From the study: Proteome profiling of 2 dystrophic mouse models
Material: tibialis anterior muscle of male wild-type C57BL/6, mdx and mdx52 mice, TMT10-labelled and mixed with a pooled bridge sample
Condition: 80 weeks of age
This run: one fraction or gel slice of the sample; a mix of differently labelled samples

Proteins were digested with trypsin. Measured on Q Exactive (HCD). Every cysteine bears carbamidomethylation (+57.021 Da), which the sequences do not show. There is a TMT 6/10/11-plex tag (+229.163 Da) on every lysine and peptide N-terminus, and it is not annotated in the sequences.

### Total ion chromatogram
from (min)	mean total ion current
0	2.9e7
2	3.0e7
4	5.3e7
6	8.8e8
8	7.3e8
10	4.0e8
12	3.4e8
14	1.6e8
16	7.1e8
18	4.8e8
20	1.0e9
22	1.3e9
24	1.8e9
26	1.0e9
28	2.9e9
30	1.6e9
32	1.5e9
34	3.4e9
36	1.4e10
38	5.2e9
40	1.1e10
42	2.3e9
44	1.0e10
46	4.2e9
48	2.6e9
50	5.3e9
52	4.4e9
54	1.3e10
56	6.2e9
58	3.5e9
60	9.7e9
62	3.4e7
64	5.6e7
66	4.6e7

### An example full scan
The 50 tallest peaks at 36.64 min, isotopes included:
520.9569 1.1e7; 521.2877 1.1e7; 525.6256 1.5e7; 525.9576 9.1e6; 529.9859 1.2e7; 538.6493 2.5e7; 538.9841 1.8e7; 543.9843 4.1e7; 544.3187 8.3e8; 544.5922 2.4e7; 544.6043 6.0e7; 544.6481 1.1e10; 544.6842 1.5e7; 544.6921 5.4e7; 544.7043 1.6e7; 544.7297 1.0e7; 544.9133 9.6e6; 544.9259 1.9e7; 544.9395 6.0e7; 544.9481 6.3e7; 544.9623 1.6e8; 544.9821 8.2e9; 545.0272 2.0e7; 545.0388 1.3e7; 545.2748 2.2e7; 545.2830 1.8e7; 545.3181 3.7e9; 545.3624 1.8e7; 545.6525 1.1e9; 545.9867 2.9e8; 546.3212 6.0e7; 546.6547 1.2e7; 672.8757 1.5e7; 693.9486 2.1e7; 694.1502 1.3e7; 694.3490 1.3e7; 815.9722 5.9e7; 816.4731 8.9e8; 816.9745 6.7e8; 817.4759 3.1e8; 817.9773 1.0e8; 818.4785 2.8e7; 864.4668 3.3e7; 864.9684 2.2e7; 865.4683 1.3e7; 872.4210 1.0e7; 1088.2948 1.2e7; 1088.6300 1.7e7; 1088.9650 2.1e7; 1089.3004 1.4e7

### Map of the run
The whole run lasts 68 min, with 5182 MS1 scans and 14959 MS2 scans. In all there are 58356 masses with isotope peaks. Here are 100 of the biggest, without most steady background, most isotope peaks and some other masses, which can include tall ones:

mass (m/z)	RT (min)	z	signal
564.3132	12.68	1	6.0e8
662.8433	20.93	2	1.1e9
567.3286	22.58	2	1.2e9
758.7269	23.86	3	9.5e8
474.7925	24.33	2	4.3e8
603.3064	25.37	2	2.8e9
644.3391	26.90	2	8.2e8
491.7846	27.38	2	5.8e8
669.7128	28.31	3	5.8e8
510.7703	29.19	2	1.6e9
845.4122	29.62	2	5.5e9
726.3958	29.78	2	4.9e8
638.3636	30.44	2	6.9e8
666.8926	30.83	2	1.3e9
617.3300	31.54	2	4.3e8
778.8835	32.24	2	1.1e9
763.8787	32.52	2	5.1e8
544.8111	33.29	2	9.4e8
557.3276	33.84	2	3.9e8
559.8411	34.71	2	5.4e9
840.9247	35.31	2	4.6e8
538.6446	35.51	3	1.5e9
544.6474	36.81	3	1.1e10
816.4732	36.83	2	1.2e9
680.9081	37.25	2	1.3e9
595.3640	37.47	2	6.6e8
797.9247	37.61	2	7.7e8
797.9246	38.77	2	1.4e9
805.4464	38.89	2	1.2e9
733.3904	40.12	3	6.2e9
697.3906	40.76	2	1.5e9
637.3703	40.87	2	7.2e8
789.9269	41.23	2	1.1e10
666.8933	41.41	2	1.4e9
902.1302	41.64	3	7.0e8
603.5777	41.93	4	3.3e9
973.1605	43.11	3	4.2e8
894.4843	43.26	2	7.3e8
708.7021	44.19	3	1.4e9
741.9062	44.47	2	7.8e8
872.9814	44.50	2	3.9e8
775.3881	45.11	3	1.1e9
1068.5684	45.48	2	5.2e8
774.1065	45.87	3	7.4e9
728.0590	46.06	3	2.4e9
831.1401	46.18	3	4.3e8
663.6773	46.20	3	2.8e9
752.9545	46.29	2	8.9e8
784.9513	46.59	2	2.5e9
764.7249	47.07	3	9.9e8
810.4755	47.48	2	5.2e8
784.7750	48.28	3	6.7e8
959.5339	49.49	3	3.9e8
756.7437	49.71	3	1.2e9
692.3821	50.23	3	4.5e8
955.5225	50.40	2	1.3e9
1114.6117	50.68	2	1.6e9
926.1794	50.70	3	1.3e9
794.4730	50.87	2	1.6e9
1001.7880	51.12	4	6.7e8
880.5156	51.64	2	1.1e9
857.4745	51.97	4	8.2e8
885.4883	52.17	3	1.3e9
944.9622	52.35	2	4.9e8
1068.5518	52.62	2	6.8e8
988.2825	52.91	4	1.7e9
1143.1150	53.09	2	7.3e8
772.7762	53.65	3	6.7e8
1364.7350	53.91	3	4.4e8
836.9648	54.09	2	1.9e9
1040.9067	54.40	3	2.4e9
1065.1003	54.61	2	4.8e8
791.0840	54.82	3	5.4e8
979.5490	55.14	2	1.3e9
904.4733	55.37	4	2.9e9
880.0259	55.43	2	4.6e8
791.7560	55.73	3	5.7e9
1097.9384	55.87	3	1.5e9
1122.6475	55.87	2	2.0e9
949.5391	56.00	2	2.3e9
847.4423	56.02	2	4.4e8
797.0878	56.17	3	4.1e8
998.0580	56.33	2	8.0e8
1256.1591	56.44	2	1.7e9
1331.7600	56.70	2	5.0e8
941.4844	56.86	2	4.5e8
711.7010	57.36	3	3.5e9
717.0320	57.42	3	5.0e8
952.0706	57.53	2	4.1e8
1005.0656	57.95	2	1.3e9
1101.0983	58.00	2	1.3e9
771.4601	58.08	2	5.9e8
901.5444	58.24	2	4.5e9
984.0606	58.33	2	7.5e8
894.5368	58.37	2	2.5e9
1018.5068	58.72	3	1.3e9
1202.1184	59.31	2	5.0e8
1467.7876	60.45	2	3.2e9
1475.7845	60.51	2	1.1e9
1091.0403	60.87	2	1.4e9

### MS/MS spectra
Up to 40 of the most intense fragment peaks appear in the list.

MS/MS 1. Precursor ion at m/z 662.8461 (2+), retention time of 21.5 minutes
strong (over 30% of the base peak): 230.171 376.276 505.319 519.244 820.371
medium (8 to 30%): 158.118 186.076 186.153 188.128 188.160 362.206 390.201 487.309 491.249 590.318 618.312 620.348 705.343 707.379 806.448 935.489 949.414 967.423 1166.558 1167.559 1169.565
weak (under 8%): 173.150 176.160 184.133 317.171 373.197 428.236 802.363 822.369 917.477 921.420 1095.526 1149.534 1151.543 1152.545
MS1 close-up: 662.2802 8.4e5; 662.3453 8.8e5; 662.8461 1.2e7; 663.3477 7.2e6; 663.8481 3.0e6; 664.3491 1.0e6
Putative peptide: CEVSDEK
Confidence: firm, 99%
From: Myosin-binding protein C, fast-type (Mybpc2, Q5XKE0)
Fragment matches: 230.171: tag ion; 362.206: a1; 376.276: y1; 390.201: b1; 487.309: y2-H2O; 491.249: a2; 505.319: y2; 519.244: b2; 590.318: a3; 618.312: b3; 620.348: y3; 705.343: b4; 707.379: y4; 802.363: b5-H2O; 806.448: y5; 820.371: b5; 917.477: y6-H2O; 921.420: a6; 935.489: y6; 949.414: b6

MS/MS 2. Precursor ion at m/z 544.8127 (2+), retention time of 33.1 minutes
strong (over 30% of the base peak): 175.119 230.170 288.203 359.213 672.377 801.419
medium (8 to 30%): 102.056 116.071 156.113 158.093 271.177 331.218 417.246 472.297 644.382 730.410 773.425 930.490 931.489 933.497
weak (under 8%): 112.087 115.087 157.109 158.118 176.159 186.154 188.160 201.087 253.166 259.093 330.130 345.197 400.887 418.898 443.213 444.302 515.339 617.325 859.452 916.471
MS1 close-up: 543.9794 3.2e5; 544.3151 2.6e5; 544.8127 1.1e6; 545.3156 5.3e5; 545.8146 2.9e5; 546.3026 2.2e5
Putative peptide: ELAEELR
Confidence: good, 90%
From: Kelch-like protein 41 (Klhl41, A2AUC9)
Fragment matches: 102.056: imm E; 112.087: imm R-NH3; 157.109: y1-H2O; 158.093: y1-NH3; 175.119: y1; 201.087: internal-AE; 230.170: tag ion; 259.093: internal-EE; 271.177: y2-NH3; 288.203: y2; 330.130: internal-AEE; 331.218: a1; 359.213: b1; 417.246: y3; 443.213: internal-LAEE; 444.302: a2; 472.297: b2; 515.339: a3; 617.325: y5; 644.382: a4; 672.377: b4; 730.410: y6; 773.425: a5; 801.419: b5

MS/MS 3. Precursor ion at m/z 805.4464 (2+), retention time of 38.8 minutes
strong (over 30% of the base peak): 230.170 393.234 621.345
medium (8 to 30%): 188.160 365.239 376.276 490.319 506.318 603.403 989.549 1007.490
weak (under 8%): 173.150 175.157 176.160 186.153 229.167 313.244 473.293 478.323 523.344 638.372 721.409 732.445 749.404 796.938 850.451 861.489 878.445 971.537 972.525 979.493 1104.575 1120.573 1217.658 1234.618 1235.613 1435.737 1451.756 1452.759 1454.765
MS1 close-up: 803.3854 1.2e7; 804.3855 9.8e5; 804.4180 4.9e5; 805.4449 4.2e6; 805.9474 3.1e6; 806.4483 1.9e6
Putative peptide: YIDQEELNK
Confidence: firm, 99%
From: Heat shock protein HSP 90-beta (Hsp90ab1, P11499) (or a close relative)
Fragment matches: 230.170: tag ion; 365.239: a1; 376.276: y1; 393.234: b1; 473.293: y2-NH3; 478.323: a2; 490.319: y2; 506.318: b2; 603.403: y3; 621.345: b3; 721.409: a4; 732.445: y4; 749.404: b4; 796.938: parent-NH3++; 850.451: a5; 861.489: y5; 878.445: b5; 971.537: y6-H2O; 972.525: y6-NH3; 979.493: a6; 989.549: y6; 1007.490: b6; 1104.575: y7; 1120.573: b7; 1217.658: y8; 1234.618: b8; 1235.613: b8 isotope

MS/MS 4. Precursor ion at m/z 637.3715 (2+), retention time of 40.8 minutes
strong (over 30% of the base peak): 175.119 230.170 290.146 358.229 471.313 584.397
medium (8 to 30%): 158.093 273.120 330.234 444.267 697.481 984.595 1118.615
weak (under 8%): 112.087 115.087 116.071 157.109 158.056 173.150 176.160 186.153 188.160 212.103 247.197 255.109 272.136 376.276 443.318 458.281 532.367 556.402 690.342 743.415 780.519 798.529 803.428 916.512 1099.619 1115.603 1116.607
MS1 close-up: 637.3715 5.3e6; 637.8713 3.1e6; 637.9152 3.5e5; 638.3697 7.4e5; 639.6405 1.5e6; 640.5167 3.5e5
Putative peptide: QLLLTADDR
Confidence: firm, 99%
From: Fructose-bisphosphate aldolase A (Aldoa, P05064)
Fragment matches: 112.087: imm R-NH3; 157.109: y1-H2O; 158.093: y1-NH3; 175.119: y1; 230.170: tag ion; 272.136: y2-H2O; 273.120: y2-NH3; 290.146: y2; 330.234: a1; 358.229: b1; 443.318: a2; 471.313: b2; 556.402: a3; 584.397: b3; 690.342: y6; 697.481: b4; 780.519: b5-H2O; 798.529: b5; 803.428: y7; 916.512: y8; 984.595: b7; 1099.619: b8

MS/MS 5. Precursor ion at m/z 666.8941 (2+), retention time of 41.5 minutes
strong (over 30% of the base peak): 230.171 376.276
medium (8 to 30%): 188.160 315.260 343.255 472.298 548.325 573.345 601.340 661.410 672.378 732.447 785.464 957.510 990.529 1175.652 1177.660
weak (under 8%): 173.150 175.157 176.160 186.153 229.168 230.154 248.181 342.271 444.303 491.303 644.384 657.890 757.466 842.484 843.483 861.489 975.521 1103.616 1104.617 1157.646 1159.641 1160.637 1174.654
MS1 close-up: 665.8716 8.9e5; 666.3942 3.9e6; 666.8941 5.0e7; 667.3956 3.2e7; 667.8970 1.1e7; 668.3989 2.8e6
Putative peptide: IEEALGDK
Confidence: firm, 99%
From: Beta-enolase (Eno3, P21550)
Fragment matches: 230.171: tag ion; 315.260: a1; 343.255: b1; 376.276: y1; 444.303: a2; 472.298: b2; 491.303: y2; 548.325: y3; 573.345: a3; 601.340: b3; 644.384: y4-NH3; 657.890: parent-H2O++; 661.410: y4; 672.378: b4; 732.447: y5; 757.466: a5; 785.464: b5; 842.484: b6; 843.483: y6-H2O; 861.489: y6; 957.510: b7; 990.529: y7

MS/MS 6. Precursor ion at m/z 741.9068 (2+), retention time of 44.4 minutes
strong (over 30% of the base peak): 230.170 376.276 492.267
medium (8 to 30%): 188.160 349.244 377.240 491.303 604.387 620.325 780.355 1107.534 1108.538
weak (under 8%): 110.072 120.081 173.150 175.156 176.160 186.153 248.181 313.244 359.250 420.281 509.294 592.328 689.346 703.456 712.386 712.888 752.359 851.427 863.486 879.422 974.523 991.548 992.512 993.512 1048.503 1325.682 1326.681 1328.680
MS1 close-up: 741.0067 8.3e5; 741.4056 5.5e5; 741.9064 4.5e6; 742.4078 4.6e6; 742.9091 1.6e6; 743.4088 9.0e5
Putative peptide: FDQCVLDK
Confidence: firm, 99%
From: NADH dehydrogenase [ubiquinone] 1 alpha subcomplex subunit 8 (Ndufa8, Q9DCJ5)
Fragment matches: 120.081: imm F; 230.170: tag ion; 349.244: a1; 359.250: y1-NH3; 376.276: y1; 377.240: b1; 491.303: y2; 492.267: b2; 592.328: a3; 604.387: y3; 620.325: b3; 703.456: y4; 752.359: a4; 780.355: b4; 851.427: a5; 863.486: y5; 879.422: b5; 974.523: y6-NH3; 991.548: y6; 992.512: b6; 1107.534: b7

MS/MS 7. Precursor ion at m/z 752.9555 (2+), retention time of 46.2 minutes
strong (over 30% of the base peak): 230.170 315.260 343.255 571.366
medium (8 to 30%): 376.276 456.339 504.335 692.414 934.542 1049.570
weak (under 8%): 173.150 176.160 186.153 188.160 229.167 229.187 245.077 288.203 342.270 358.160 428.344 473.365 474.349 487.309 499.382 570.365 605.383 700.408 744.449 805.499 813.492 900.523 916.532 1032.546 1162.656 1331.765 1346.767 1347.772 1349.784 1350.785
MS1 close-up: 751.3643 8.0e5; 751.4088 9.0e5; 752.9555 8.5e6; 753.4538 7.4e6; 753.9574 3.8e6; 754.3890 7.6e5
Putative peptide: LIN(deam)ELSTQK
Confidence: firm, 99%
From: Myosin-4 (Myh4, Q5SX39)
Fragment matches: 230.170: tag ion; 245.077: internal-N(deam)E; 315.260: a1; 343.255: b1; 358.160: internal-IN(deam)E; 376.276: y1; 428.344: a2; 456.339: b2; 487.309: y2-NH3; 504.335: y2; 571.366: b3; 605.383: y3; 692.414: y4; 700.408: b4; 805.499: y5; 813.492: b5; 900.523: b6; 916.532: y6-H2O; 934.542: y6; 1032.546: y7-NH3; 1049.570: y7; 1162.656: y8

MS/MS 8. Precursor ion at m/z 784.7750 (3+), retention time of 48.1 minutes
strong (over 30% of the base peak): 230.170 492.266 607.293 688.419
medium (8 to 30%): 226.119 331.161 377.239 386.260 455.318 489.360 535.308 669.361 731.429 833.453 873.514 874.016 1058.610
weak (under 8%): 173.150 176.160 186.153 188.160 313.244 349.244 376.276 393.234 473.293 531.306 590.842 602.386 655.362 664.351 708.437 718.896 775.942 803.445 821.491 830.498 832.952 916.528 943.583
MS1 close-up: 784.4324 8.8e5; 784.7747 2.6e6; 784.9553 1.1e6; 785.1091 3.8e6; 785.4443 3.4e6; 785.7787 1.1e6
Putative peptide: FDDPKFEVIDKPQS
Confidence: firm, 99%
From: ATP synthase peripheral stalk subunit F6, mitochondrial (Atp5pf, P97450)
Fragment matches: 226.119: internal-PQ; 230.170: tag ion; 331.161: y3; 349.244: a1; 377.239: b1; 455.318: internal-PK; 473.293: internal-DK; 492.266: b2; 531.306: b5++; 602.386: internal-PKF; 607.293: b3; 669.361: b7++; 688.419: y4; 718.896: b8++; 731.429: internal-PKFE; 803.445: y5; 830.498: internal-PKFEV; 832.952: b10++; 833.453: b10++ isotope; 873.514: y11++; 874.016: y11++ isotope; 916.528: y6; 943.583: internal-PKFEVI

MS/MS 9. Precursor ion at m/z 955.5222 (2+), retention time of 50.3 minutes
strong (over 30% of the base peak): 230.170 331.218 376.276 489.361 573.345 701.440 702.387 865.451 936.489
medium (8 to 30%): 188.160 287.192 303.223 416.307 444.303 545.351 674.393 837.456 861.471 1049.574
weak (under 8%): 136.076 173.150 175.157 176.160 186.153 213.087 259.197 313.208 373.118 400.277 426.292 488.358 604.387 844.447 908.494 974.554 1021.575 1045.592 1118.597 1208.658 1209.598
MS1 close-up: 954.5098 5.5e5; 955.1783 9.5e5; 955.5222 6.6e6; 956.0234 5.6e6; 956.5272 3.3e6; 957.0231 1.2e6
Putative peptide: TIEEYAICPDLK
Confidence: firm, 99%
From: Phosphoglucomutase-1 (Pgm1, Q9D0F9)
Fragment matches: 136.076: imm Y; 213.087: internal-PD; 230.170: tag ion; 303.223: a1; 331.218: b1; 373.118: internal-CPD; 376.276: y1; 416.307: a2; 426.292: b2-H2O; 444.303: b2; 489.361: y2; 545.351: a3; 573.345: b3; 604.387: y3; 674.393: a4; 701.440: y4; 702.387: b4; 837.456: a5; 844.447: y5-NH3; 861.471: y5; 865.451: b5; 908.494: a6; 936.489: b6; 974.554: y6; 1021.575: a7; 1045.592: y7; 1049.574: b7; 1208.658: y8; 1209.598: b8

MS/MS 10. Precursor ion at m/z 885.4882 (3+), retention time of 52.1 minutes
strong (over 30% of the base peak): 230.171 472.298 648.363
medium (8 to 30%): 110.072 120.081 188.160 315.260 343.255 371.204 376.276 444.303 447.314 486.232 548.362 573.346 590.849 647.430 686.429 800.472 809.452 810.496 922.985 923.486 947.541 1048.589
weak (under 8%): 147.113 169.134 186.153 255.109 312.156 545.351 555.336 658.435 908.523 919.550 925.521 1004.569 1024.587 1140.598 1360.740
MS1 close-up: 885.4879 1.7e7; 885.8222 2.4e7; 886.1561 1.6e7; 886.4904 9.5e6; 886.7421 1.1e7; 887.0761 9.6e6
Putative peptide: IETLNFTPVDDRVDYVTAK
Confidence: firm, 99%
From: Nebulin (Neb, A0A571BF58)
Fragment matches: 120.081: imm F; 230.171: tag ion; 312.156: internal-PVD; 315.260: a1; 343.255: b1; 371.204: internal-DRV; 376.276: y1; 444.303: a2; 447.314: y2; 472.298: b2; 486.232: internal-VDDR; 545.351: a3; 548.362: y3; 555.336: b3-H2O; 573.346: b3; 590.849: y8++; 647.430: y4; 648.363: y9++; 658.435: a4; 686.429: b4; 800.472: b5; 810.496: y5; 919.550: a6; 922.985: b14++; 923.486: b14++ isotope; 925.521: y6; 947.541: b6; 1024.587: y7; 1048.589: b7

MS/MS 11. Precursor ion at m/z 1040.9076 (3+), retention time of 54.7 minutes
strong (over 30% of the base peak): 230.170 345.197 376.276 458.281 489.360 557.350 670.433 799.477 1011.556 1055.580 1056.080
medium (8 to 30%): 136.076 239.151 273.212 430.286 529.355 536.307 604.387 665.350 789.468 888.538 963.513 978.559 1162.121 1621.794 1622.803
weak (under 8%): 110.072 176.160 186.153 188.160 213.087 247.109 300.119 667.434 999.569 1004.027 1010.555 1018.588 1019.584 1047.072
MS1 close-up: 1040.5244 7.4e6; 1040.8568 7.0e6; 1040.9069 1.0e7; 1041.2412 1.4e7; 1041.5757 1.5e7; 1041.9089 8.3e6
Putative peptide: DLVIEPDVRPAFSSYSVQVGQDLK
Confidence: good, 90%
From: Titin (Ttn, A2ASS6)
Fragment matches: 136.076: imm Y; 213.087: internal-PD; 230.170: tag ion; 345.197: b1; 376.276: y1; 430.286: a2; 458.281: b2; 489.360: y2; 529.355: a3; 557.350: b3; 604.387: y3; 670.433: b4; 789.468: y5; 799.477: b5; 888.538: y6; 999.569: y7-NH3; 1011.556: b7; 1047.072: y17-NH3++; 1055.580: y17++; 1056.080: y17++ isotope

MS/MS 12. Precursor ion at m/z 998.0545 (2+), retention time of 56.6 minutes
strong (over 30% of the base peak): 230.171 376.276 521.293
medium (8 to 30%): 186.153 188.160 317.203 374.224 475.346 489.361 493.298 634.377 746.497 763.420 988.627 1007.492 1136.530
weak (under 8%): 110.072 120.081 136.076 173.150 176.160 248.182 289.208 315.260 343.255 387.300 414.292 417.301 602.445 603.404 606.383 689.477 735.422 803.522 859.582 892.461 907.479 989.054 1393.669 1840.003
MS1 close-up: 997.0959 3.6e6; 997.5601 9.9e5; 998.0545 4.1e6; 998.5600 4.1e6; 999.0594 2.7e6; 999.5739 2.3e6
Putative peptide: SGFIEEDELGSILK
Confidence: firm, 99%
From: Parvalbumin alpha (Pvalb, P32848)
Fragment matches: 120.081: imm F; 230.171: tag ion; 289.208: a1; 317.203: b1; 374.224: b2; 376.276: y1; 489.361: y2; 493.298: a3; 521.293: b3; 602.445: y3; 606.383: a4; 634.377: b4; 689.477: y4; 735.422: a5; 746.497: y5; 763.420: b5; 859.582: y6; 892.461: b6; 988.627: y7; 989.054: parent-H2O++; 1007.492: b7; 1136.530: b8; 1393.669: b11

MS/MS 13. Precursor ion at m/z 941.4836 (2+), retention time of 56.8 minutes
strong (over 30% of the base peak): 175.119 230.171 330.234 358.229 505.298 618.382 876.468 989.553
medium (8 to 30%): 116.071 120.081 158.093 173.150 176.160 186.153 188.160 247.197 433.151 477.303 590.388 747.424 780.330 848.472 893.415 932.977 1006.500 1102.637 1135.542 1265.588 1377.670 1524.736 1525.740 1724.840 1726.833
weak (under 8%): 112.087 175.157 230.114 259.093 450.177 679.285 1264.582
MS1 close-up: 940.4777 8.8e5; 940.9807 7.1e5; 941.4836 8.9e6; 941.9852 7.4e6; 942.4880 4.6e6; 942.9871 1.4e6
Putative peptide: QFLEELLTTQCDR
Confidence: firm, 99%
From: Myosin regulatory light chain 11 (Myl11, P97457)
Fragment matches: 112.087: imm R-NH3; 120.081: imm F; 158.093: y1-NH3; 175.119: y1; 230.114: internal-TQ; 230.171: tag ion; 259.093: internal-EE; 330.234: a1; 358.229: b1; 433.151: y3-NH3; 450.177: y3; 477.303: a2; 505.298: b2; 590.388: a3; 618.382: b3; 679.285: y5; 747.424: b4; 780.330: y6; 848.472: a5; 876.468: b5; 893.415: y7; 932.977: parent-NH3++; 989.553: b6; 1006.500: y8; 1102.637: b7; 1135.542: y9; 1264.582: y10; 1265.588: y10 isotope; 1377.670: y11; 1524.736: y12; 1525.740: y12 isotope

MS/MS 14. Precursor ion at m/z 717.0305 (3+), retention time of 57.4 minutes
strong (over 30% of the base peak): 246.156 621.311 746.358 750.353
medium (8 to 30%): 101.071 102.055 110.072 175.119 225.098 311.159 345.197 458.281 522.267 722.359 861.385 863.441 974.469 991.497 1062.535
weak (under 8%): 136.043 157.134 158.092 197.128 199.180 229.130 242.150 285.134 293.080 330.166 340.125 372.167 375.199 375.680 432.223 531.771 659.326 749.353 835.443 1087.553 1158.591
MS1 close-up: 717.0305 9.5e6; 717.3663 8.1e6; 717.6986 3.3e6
Putative peptide: DLM(diox)ELQALIDSHFEAR
Confidence: good, 90%
From: Troponin T, fast skeletal muscle (Tnnt3, Q9QZ47)
Fragment matches: 101.071: imm Q; 102.055: imm E; 110.072: imm H; 158.092: y1-NH3; 175.119: y1; 225.098: internal-SH; 229.130: y2-NH3; 242.150: internal-LQ; 246.156: y2; 285.134: internal-HF; 293.080: internal-M(diox)E; 330.166: y5++; 340.125: internal-DSH; 345.197: b1; 372.167: internal-SHF; 375.199: y3; 458.281: b2; 522.267: y4; 621.311: b3; 659.326: y5; 722.359: a4; 746.358: y6; 750.353: b4; 835.443: a5; 861.385: y7; 863.441: b5; 974.469: y8; 991.497: b6; 1062.535: b7; 1087.553: y9; 1158.591: y10

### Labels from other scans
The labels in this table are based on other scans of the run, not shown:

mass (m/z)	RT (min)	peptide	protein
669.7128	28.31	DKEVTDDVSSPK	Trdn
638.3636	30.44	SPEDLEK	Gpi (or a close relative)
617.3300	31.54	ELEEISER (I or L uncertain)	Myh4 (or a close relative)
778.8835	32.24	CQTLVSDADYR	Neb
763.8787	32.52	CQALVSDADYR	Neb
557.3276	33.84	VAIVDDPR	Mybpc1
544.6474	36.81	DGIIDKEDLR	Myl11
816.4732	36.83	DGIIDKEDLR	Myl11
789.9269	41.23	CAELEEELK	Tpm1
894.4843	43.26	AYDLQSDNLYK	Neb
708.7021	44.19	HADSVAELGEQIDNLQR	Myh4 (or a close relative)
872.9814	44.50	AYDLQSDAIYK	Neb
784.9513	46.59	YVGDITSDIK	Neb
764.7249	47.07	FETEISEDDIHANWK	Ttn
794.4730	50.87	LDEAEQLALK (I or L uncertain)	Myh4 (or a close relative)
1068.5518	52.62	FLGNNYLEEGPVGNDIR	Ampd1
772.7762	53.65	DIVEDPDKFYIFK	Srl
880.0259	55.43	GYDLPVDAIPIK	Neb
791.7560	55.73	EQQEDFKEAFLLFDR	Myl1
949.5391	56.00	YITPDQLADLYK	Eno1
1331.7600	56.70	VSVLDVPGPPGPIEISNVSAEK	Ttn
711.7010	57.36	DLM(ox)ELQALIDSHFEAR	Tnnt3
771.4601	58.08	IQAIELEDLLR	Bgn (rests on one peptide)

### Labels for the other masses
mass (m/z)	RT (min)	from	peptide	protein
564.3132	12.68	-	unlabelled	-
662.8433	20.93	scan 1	CEVSDEK	Mybpc2
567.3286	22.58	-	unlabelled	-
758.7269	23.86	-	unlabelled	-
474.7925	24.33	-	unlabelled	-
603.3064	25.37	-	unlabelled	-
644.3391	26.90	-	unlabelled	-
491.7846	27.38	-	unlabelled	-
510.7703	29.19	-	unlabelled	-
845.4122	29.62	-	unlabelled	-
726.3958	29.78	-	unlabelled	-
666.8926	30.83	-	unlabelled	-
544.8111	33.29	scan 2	ELAEELR	Klhl41
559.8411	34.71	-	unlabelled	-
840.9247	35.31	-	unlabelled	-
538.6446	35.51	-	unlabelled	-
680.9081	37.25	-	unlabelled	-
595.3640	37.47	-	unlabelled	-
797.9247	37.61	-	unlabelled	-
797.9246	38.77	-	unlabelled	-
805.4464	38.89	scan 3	YIDQEELNK	Hsp90ab1 (or a close relative)
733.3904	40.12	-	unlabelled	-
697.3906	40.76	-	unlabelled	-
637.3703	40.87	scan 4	QLLLTADDR	Aldoa
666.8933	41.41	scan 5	IEEALGDK	Eno3
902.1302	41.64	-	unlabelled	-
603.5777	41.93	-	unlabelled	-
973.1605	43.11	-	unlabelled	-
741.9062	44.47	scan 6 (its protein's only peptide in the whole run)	FDQCVLDK	Ndufa8 (rests on one peptide)
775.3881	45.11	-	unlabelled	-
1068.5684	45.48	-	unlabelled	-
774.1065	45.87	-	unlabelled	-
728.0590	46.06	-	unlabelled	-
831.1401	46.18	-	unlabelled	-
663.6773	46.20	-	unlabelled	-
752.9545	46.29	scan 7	LIN(deam)ELSTQK	Myh4
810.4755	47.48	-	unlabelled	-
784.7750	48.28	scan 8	FDDPKFEVIDKPQS	Atp5pf
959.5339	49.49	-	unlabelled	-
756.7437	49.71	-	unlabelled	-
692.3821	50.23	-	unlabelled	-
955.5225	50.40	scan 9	TIEEYAICPDLK	Pgm1
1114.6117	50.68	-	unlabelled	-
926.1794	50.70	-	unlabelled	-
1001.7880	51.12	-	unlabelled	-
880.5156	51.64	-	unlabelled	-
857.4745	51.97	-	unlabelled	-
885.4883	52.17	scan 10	IETLNFTPVDDRVDYVTAK	Neb
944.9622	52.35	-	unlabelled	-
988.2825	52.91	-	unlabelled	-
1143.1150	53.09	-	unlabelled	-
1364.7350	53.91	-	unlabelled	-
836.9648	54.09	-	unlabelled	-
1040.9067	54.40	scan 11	DLVIEPDVRPAFSSYSVQVGQDLK	Ttn
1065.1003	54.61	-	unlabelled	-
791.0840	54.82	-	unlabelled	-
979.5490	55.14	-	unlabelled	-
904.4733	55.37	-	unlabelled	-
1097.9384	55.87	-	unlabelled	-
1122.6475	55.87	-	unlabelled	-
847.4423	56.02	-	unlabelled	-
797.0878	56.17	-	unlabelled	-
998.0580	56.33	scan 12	SGFIEEDELGSILK	Pvalb
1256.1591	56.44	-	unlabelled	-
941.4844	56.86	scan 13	QFLEELLTTQCDR	Myl11
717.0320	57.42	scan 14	DLM(diox)ELQALIDSHFEAR	Tnnt3
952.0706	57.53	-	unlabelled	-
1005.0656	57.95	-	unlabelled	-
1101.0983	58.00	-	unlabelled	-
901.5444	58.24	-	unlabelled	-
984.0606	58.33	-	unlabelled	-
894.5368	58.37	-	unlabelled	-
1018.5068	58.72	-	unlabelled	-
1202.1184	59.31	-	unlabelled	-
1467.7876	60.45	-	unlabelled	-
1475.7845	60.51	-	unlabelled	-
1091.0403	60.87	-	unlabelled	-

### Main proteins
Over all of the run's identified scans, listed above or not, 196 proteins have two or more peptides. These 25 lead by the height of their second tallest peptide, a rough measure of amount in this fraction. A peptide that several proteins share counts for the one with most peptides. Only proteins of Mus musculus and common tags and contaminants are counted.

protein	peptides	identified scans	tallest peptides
Myosin-4 (Myh4, Q5SX39)	76	141	1.6e9 1.6e9 1.4e9
Actin, alpha skeletal muscle (Acta1, P68134)	14	32	1.7e9 1.4e9 2.4e8
Nebulin (Neb, A0A571BF58)	51	67	2.5e9 1.3e9 1.1e9
Titin (Ttn, A2ASS6)	134	159	2.4e9 9.9e8 5.0e8
Myosin light chain 1/3, skeletal muscle isoform (Myl1, P05977)	7	13	5.7e9 6.0e8 1.5e7
Myosin regulatory light chain 11 (Myl11, P97457)	10	38	1.1e10 4.5e8 3.7e8
Troponin T, fast skeletal muscle (Tnnt3, Q9QZ47)	3	22	3.5e9 3.8e8 2.2e7
Tropomyosin alpha-1 chain (Tpm1, P58771)	6	17	1.1e10 3.3e8 1.2e8
Beta-enolase (Eno3, P21550)	7	10	1.4e9 3.2e8 1.2e7
Ryanodine receptor 1 (Ryr1, E9PZQ0)	15	21	2.9e8 2.6e8 9.2e7
Fructose-bisphosphate aldolase A (Aldoa, P05064)	6	10	7.2e8 2.6e8 4.9e7
Parvalbumin alpha (Pvalb, P32848)	4	4	8.0e8 1.5e8 5.9e7
Alpha-actinin-3 (Actn3, O88990)	16	22	2.2e8 1.4e8 4.3e7
Obscurin (Obscn, A2AAJ9)	6	10	2.3e8 8.8e7 5.5e7
Alpha-actinin-2 (Actn2, Q9JI91)	10	13	1.7e8 8.6e7 5.9e7
Myosin-binding protein C, fast-type (Mybpc2, Q5XKE0)	13	18	1.1e9 8.2e7 7.3e7
Sarcoplasmic/endoplasmic reticulum calcium ATPase 1 (Atp2a1, Q8R429)	14	19	8.2e7 7.9e7 4.7e7
Pyruvate kinase PKM (Pkm, P52480)	8	15	3.1e9 7.4e7 6.2e7
Tropomyosin beta chain (Tpm2, P58774)	16	19	2.7e8 7.3e7 7.2e7
Creatine kinase M-type (Ckm, P07310)	16	20	1.0e9 7.0e7 4.1e7
Glycogen debranching enzyme (Agl, F8VPN4)	7	7	5.8e7 5.6e7 6.4e6
Troponin I, fast skeletal muscle (Tnni2, P13412)	3	7	1.1e8 5.5e7 2.4e7
Albumin (Alb, P07724)	11	14	2.6e8 5.2e7 2.6e7
Glycogen phosphorylase, muscle form (Pygm, Q9WUB3)	11	12	9.4e7 5.2e7 2.1e7
Glyceraldehyde-3-phosphate dehydrogenase (Gapdh, P16858)	4	7	2.9e8 4.7e7 2.9e7